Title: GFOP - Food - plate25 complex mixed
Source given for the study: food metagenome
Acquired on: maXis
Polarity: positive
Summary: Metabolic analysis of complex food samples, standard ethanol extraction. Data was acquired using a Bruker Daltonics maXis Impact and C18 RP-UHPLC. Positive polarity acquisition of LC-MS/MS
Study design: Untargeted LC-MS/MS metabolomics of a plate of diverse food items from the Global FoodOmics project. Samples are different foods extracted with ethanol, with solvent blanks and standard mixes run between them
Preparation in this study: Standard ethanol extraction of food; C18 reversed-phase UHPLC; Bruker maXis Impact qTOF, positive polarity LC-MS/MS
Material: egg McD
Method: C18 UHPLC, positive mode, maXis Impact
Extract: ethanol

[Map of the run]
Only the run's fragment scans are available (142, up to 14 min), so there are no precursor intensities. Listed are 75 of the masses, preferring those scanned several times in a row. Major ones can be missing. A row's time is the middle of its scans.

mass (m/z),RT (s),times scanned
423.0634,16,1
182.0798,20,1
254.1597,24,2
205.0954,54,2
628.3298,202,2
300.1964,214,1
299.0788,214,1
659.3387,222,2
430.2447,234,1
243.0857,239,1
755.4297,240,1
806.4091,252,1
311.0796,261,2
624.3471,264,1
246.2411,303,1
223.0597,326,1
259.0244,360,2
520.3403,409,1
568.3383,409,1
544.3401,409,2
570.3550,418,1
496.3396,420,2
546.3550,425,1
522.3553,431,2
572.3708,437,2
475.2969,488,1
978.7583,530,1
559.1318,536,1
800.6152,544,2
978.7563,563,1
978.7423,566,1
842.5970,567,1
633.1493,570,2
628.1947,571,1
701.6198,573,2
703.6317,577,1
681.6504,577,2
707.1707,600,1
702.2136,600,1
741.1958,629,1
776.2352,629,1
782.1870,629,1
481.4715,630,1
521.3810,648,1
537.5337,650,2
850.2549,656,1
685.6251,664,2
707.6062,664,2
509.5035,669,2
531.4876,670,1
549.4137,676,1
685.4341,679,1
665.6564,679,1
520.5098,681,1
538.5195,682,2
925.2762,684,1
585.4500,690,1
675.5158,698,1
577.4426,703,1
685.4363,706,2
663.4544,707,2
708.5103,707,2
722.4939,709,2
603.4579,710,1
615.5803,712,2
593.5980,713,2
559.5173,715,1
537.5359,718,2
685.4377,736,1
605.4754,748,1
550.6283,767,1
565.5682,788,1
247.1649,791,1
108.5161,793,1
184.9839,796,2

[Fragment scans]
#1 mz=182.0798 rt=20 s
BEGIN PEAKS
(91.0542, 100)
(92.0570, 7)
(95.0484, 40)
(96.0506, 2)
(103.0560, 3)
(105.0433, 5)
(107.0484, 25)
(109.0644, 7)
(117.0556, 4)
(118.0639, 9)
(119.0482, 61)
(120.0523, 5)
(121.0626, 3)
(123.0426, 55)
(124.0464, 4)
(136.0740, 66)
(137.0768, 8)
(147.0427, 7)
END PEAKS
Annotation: Assigned ions: 136.0740 C8H10NO+, 119.0482 C8H7O+, 91.0542 C7H7+. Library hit: Tyrosine; C9H11NO3; [M+H]+; NC(Cc1ccc(O)cc1)C(=O)O. No standard was run, so an isomer is possible.

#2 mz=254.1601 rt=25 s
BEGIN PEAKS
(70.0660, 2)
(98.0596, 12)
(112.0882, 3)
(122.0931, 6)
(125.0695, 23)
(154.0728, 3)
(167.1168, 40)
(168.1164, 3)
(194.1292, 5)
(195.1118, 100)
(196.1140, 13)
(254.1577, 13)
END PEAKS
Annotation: Fragment formulas: 195.1118 C10H15N2O2+, 167.1168 C9H15N2O+. Tentatively Verpacamide A, NC(N)=NCCCC1NC(=O)C2CCCN2C1=O or a related isomer (C11H19N5O2, [M+H]+).

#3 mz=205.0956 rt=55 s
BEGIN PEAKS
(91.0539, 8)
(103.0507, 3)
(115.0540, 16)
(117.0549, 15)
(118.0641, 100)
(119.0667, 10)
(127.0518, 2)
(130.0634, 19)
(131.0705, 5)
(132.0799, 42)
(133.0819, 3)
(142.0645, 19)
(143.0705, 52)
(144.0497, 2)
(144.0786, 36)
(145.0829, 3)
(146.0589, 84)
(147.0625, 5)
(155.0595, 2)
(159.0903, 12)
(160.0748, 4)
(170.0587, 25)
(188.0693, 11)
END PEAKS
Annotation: Neutral losses: C2H5NO2 (glycine) to 130.0634. Marker ions: 130.0634 indolylmethyl (quinolinium). C11H12N2O2, seen as [M+H]+. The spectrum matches Tryptophan, NC(Cc1c[nH]c2ccccc12)C(=O)O (MSI level 2). A positional isomer or stereoisomer could give the same spectrum.

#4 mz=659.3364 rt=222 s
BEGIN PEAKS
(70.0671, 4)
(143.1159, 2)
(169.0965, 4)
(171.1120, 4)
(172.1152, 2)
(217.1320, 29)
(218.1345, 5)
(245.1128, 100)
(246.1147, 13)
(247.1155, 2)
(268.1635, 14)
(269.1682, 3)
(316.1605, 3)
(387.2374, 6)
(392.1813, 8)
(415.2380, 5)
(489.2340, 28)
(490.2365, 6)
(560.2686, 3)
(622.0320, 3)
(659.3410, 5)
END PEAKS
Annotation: Assigned ions: 415.2380 C15H35N4O9+, 268.1635 C13H22N3O3+, 217.1320 C13H17N2O+, 171.1120 C8H15N2O2+. Likely CC(NC(=O)C(N)C(C)C)C(=O)N1CCCC1C(=O)NC(Cc1ccccc1)C(=O)N1CCCC1C(=O)NC(CCC(=O)O)C(=O)O or a close isomer (C32H46N6O9, [M+H]+).

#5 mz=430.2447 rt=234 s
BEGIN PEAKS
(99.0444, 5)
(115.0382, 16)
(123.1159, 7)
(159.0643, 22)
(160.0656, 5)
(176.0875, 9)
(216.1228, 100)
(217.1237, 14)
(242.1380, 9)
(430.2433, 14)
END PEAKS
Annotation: Fragment formulas: 216.1228 C10H18NO4+, 159.0643 C7H11O4+, 115.0382 C5H7O3+. [M+H]+ of C21H35NO8, probably COC(=O)CCC(=O)OCCN1C(C)(C)CC(OC(=O)CCC(=O)OC)CC1(C)C. Class: Carboxylic acids and derivatives.
Possible structures for C21H35NO8 [M+H]+ (probability):
- COC(=O)CCC(=O)OCCN1C(C)(C)CC(OC(=O)CCC(=O)OC)CC1(C)C, p=0.78
- other, p=0.22

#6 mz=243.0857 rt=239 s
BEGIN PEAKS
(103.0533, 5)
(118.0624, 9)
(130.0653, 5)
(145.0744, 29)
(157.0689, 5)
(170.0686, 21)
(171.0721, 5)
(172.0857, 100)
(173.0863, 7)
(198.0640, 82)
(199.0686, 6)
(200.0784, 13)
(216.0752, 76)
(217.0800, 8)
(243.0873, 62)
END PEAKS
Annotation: Fragment formulas: 216.0752 C11H10N3O2+, 198.0640 C11H8N3O+, 172.0857 C10H10N3+. C12H10N4O2, seen as [M+H]+; assigned to lumichrome, Cc1cc2nc3[nH]c(=O)[nH]c(=O)c3nc2cc1C.
Possible structures for C12H10N4O2 [M+H]+ (probability):
- lumichrome, Cc1cc2nc3[nH]c(=O)[nH]c(=O)c3nc2cc1C, p=0.93
- other, p=0.07

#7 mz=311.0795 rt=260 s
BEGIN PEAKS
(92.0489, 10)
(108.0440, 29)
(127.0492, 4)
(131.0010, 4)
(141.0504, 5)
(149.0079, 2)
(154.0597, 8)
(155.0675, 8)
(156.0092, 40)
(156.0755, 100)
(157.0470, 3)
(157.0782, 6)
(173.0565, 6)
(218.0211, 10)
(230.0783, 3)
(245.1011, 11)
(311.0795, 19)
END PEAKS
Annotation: Fragments: 245.1011 C12H13N4O2+, 156.0755 C6H10N3O2+, 108.0440 C6H6NO+. [M+H]+ of C12H14N4O4S, probably Sulfadimethoxine, COc1cc(NS(=O)(=O)c2ccc(N)cc2)nc(OC)n1.
Possible structures for C12H14N4O4S [M+H]+ (probability):
- Sulfadimethoxine, COc1cc(NS(=O)(=O)c2ccc(N)cc2)nc(OC)n1, p=0.79
- sulphamoprine, COc1cc(OC)nc(NS(=O)(=O)c2ccc(N)cc2)n1, p=0.09
- Sulfadoxine, COc1ncnc(NS(=O)(=O)c2ccc(N)cc2)c1OC, p=0.05
- other, p=0.07

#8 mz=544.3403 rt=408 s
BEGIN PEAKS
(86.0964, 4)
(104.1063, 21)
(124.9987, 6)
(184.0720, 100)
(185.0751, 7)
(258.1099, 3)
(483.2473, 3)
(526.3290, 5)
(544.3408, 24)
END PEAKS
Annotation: Assigned ions: 184.0720 C5H15NO4P+, 104.1063 C5H14NO+. [M+H]+ of LPC 20:4, C28H50NO7P (rule-based lipid annotation). Double-bond position and branching are not determined.

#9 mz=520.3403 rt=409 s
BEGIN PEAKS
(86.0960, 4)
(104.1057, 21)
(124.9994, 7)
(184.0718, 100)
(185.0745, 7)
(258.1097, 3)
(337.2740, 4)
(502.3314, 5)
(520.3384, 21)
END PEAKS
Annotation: Fragments: 184.0718 C5H15NO4P+, 124.9994 C2H6O4P+, 104.1057 C5H14NO+. LPC 18:2, C26H50NO7P, [M+H]+; lysophosphatidylcholine by its class-specific fragments.

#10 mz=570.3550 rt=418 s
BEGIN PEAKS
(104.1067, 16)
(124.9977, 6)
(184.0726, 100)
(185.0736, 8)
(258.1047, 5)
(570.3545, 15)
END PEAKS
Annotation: Assigned ions: 184.0726 C5H15NO4P+, 104.1067 C5H14NO+. Lipid: LPC 22:5 (C30H52NO7P, [M+H]+). The chain is known only by its carbons and double bonds.

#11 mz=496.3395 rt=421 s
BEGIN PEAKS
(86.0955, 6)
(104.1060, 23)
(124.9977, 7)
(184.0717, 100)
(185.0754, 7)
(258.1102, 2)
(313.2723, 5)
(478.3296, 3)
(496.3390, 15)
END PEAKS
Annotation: Peaks explained: 313.2723 C19H37O3+, 184.0717 C5H15NO4P+, 104.1060 C5H14NO+, 86.0955 C5H12N+. Lipid: LPC 16:0 (C24H50NO7P, [M+H]+).

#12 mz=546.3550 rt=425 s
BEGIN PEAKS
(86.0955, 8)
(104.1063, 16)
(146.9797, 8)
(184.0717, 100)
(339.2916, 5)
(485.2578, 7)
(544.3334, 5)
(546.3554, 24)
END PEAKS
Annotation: Peaks explained: 184.0717 C5H15NO4P+, 104.1063 C5H14NO+, 86.0955 C5H12N+. Probably LPC 20:3, C28H52NO7P, as [M+H]+.

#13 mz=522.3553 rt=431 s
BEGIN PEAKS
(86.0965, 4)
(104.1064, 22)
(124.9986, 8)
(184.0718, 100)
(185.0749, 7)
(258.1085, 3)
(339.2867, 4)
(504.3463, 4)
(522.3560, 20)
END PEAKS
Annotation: [M+H]+ of LPC 18:1, C26H52NO7P (rule-based lipid annotation).

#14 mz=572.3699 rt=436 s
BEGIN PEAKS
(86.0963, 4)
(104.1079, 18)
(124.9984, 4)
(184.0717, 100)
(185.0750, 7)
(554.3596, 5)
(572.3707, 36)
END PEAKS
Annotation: LPC 22:4, C30H54NO7P, [M+H]+ (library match). Double-bond position and branching are not determined.

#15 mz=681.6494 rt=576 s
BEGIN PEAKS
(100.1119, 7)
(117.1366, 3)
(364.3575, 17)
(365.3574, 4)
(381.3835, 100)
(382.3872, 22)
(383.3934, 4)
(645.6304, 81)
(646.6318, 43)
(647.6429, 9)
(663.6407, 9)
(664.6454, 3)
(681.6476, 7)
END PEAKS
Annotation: Fragments: 381.3835 C24H49N2O+, 100.1119 C6H14N+. Tentatively CCCCCCC(O)CCCCCCCCCCC(=O)NCCCCCCNC(=O)CCCCCCCCCCC(O)CCCCCC or a related isomer (C42H84N2O4, [M+H]+).

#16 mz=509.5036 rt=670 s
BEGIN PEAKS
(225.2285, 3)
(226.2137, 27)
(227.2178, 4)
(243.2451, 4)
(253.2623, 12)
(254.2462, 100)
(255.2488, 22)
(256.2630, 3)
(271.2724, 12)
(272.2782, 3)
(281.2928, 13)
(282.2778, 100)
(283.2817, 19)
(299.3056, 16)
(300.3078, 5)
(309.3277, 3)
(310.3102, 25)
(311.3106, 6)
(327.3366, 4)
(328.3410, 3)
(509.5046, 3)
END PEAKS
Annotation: Assigned ions: 282.2778 C18H36NO+, 254.2462 C16H32NO+, 226.2137 C14H28NO+. Tentatively N-[2-(tetradecanoylamino)ethyl]hexadecanamide, CCCCCCCCCCCCCCCC(=O)NCCNC(=O)CCCCCCCCCCCCC or a related isomer (C32H64N2O2, [M+H]+).

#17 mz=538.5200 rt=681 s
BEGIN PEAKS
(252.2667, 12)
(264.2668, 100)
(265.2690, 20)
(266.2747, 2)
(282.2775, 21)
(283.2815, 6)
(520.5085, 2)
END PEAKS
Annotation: Assigned product ions: 282.2775 C18H36NO+, 264.2668 C18H34N+, 252.2667 C17H34N+. The fragments point to ceramide: Cer 18:1;O2/16:0, C34H67NO3, [M+H]+. Double-bond positions are not determined.

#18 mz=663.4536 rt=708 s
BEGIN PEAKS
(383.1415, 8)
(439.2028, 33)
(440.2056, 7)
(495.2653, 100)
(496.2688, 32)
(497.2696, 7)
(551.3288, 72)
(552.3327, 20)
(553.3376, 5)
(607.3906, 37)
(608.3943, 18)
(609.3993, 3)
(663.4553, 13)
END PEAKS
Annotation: Fragment formulas: 607.3906 C38H56O4P+, 495.2653 C30H40O4P+. Putatively Tris(2,4-di-tert-butylphenyl)phosphate (C42H63O4P, [M+H]+): CC(C)(C)c1ccc(OP(=O)(Oc2ccc(C(C)(C)C)cc2C(C)(C)C)Oc2ccc(C(C)(C)C)cc2C(C)(C)C)c(C(C)(C)C)c1 No standard was run, so an isomer is possible.

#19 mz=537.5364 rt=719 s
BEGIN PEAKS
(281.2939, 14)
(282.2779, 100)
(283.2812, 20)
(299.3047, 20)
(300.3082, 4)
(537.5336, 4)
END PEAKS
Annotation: Tentatively N-[2-(hexadecanoylamino)ethyl]hexadecanamide, CCCCCCCCCCCCCCCC(=O)NCCNC(=O)CCCCCCCCCCCCCCC or a related isomer (C34H68N2O2, [M+H]+).

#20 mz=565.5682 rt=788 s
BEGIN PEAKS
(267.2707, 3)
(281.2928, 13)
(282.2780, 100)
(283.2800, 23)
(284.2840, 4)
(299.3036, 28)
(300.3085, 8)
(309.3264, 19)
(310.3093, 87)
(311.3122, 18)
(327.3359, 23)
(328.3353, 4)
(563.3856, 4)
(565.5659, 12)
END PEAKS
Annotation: Assigned ions: 327.3359 C20H43N2O+, 310.3093 C20H40NO+, 299.3036 C18H39N2O+, 282.2780 C18H36NO+. Tentatively N-[2-(hexadecanoylamino)ethyl]octadecanamide, CCCCCCCCCCCCCCCCCC(=O)NCCNC(=O)CCCCCCCCCCCCCCC or a related isomer (C36H72N2O2, [M+H]+).
Possible structures for C36H72N2O2 [M+H]+ (probability):
- N-[2-(hexadecanoylamino)ethyl]octadecanamide, CCCCCCCCCCCCCCCCCC(=O)NCCNC(=O)CCCCCCCCCCCCCCC, p=0.43
- other, p=0.57

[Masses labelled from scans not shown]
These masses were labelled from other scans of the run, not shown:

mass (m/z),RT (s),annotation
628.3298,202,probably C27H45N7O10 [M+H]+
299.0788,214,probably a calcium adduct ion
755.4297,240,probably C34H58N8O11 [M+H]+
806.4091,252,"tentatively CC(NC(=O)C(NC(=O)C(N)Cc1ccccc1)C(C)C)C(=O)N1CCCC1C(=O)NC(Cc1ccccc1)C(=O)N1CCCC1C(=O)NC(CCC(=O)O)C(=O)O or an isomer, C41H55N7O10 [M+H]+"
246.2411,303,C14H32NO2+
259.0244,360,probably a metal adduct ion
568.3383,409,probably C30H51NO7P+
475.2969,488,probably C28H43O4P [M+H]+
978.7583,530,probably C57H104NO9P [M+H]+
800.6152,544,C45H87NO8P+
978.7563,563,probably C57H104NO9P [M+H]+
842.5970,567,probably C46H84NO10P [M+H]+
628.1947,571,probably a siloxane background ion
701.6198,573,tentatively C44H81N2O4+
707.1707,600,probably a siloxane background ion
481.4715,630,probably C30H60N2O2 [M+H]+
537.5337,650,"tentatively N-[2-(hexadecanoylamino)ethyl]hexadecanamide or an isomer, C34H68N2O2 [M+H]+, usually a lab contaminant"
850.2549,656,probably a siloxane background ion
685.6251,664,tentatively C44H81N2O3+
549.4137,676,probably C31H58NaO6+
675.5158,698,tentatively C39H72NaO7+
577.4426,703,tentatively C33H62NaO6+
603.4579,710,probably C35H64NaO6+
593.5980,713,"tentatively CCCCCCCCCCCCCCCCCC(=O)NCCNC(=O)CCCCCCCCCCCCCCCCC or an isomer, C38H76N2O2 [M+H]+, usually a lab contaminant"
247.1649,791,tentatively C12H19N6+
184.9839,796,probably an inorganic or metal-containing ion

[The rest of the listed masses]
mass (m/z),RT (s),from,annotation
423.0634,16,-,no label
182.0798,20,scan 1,"putatively Tyrosine, C9H11NO3 [M+H]+"
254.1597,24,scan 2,"tentatively Verpacamide A or an isomer, C11H19N5O2 [M+H]+"
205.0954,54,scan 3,"putatively Tryptophan, C11H12N2O2 [M+H]+"
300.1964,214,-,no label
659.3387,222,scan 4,"likely CC(NC(=O)C(N)C(C)C)C(=O)N1CCCC1C(=O)NC(Cc1ccccc1)C(=O)N1CCCC1C(=O)NC(CCC(=O)O)C(=O)O or an isomer, C32H46N6O9 [M+H]+"
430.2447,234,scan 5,"likely COC(=O)CCC(=O)OCCN1C(C)(C)CC(OC(=O)CCC(=O)OC)CC1(C)C, C21H35NO8 [M+H]+, usually a lab contaminant"
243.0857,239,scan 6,"lumichrome, C12H10N4O2 [M+H]+"
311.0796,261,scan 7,"likely Sulfadimethoxine, C12H14N4O4S [M+H]+, often an added standard"
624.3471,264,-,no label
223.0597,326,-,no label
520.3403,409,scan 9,"LPC 18:2, C26H50NO7P [M+H]+"
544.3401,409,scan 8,"LPC 20:4, C28H50NO7P [M+H]+"
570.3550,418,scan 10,"LPC 22:5, C30H52NO7P [M+H]+"
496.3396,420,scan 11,"LPC 16:0, C24H50NO7P [M+H]+"
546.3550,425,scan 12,"likely LPC 20:3, C28H52NO7P [M+H]+"
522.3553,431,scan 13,"LPC 18:1, C26H52NO7P [M+H]+"
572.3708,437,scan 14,"putatively LPC 22:4, C30H54NO7P [M+H]+"
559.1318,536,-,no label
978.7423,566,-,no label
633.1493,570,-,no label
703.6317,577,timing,"probably [M+Na]+ of the molecule that gives 681.6504 (C42H84N2O4), usually a lab contaminant"
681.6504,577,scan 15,"tentatively CCCCCCC(O)CCCCCCCCCCC(=O)NCCCCCCNC(=O)CCCCCCCCCCC(O)CCCCCC or an isomer, C42H84N2O4 [M+H]+, usually a lab contaminant"
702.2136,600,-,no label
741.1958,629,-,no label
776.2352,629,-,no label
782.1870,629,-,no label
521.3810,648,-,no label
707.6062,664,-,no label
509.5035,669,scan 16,"tentatively N-[2-(tetradecanoylamino)ethyl]hexadecanamide or an isomer, C32H64N2O2 [M+H]+, usually a lab contaminant"
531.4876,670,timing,"probably [M+Na]+ of the molecule that gives 509.5035 (C32H64N2O2), usually a lab contaminant"
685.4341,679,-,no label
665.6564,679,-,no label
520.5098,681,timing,probably [M+H-H2O]+ of the molecule that gives 538.5195 (Cer 18:1;O2/16:0)
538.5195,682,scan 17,"Cer 18:1;O2/16:0, C34H67NO3 [M+H]+"
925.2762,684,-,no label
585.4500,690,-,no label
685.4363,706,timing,"probably [M+Na]+ of the molecule that gives 663.4544 (putatively Tris(2,4-di-tert-butylphenyl)phosphate), usually a lab contaminant"
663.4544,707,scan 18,"putatively Tris(2,4-di-tert-butylphenyl)phosphate, C42H63O4P [M+H]+, usually a lab contaminant"
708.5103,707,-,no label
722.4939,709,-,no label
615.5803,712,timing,"probably [M+Na]+ of the molecule that gives 593.5980 (C38H76N2O2), usually a lab contaminant"
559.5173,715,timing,"probably [M+Na]+ of the molecule that gives 537.5359 (tentatively N-[2-(hexadecanoylamino)ethyl]hexadecanamide or an isomer), usually a lab contaminant"
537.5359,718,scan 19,"tentatively N-[2-(hexadecanoylamino)ethyl]hexadecanamide or an isomer, C34H68N2O2 [M+H]+, usually a lab contaminant"
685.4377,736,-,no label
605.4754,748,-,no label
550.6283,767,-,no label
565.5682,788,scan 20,"tentatively N-[2-(hexadecanoylamino)ethyl]octadecanamide or an isomer, C36H72N2O2 [M+H]+, usually a lab contaminant"
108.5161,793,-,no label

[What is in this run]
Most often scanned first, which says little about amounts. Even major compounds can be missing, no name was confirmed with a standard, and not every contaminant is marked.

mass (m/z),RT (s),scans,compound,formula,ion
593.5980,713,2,"tentatively CCCCCCCCCCCCCCCCCC(=O)NCCNC(=O)CCCCCCCCCCCCCCCCC or an isomer, usually a lab contaminant",C38H76N2O2,[M+H]+
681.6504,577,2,"tentatively CCCCCCC(O)CCCCCCCCCCC(=O)NCCCCCCNC(=O)CCCCCCCCCCC(O)CCCCCC or an isomer, usually a lab contaminant",C42H84N2O4,[M+H]+
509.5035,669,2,"tentatively N-[2-(tetradecanoylamino)ethyl]hexadecanamide or an isomer, usually a lab contaminant",C32H64N2O2,[M+H]+
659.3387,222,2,likely CC(NC(=O)C(N)C(C)C)C(=O)N1CCCC1C(=O)NC(Cc1ccccc1)C(=O)N1CCCC1C(=O)NC(CCC(=O)O)C(=O)O or an isomer,C32H46N6O9,[M+H]+
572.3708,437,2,putatively LPC 22:4,C30H54NO7P,[M+H]+
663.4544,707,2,"putatively Tris(2,4-di-tert-butylphenyl)phosphate, usually a lab contaminant",C42H63O4P,[M+H]+
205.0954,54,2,putatively Tryptophan,C11H12N2O2,[M+H]+
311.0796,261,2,"likely Sulfadimethoxine, often an added standard",C12H14N4O4S,[M+H]+
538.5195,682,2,Cer 18:1;O2/16:0,C34H67NO3,[M+H]+
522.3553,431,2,LPC 18:1,C26H52NO7P,[M+H]+
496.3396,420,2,LPC 16:0,C24H50NO7P,[M+H]+
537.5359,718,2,"tentatively N-[2-(hexadecanoylamino)ethyl]hexadecanamide or an isomer, usually a lab contaminant",C34H68N2O2,[M+H]+
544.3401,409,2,LPC 20:4,C28H50NO7P,[M+H]+
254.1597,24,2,tentatively Verpacamide A or an isomer,C11H19N5O2,[M+H]+
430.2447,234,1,"likely COC(=O)CCC(=O)OCCN1C(C)(C)CC(OC(=O)CCC(=O)OC)CC1(C)C, usually a lab contaminant",C21H35NO8,[M+H]+
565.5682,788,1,"tentatively N-[2-(hexadecanoylamino)ethyl]octadecanamide or an isomer, usually a lab contaminant",C36H72N2O2,[M+H]+
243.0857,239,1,lumichrome,C12H10N4O2,[M+H]+
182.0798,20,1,putatively Tyrosine,C9H11NO3,[M+H]+
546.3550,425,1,likely LPC 20:3,C28H52NO7P,[M+H]+
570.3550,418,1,LPC 22:5,C30H52NO7P,[M+H]+
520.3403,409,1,LPC 18:2,C26H50NO7P,[M+H]+
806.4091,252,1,tentatively CC(NC(=O)C(NC(=O)C(N)Cc1ccccc1)C(C)C)C(=O)N1CCCC1C(=O)NC(Cc1ccccc1)C(=O)N1CCCC1C(=O)NC(CCC(=O)O)C(=O)O or an isomer,C41H55N7O10,[M+H]+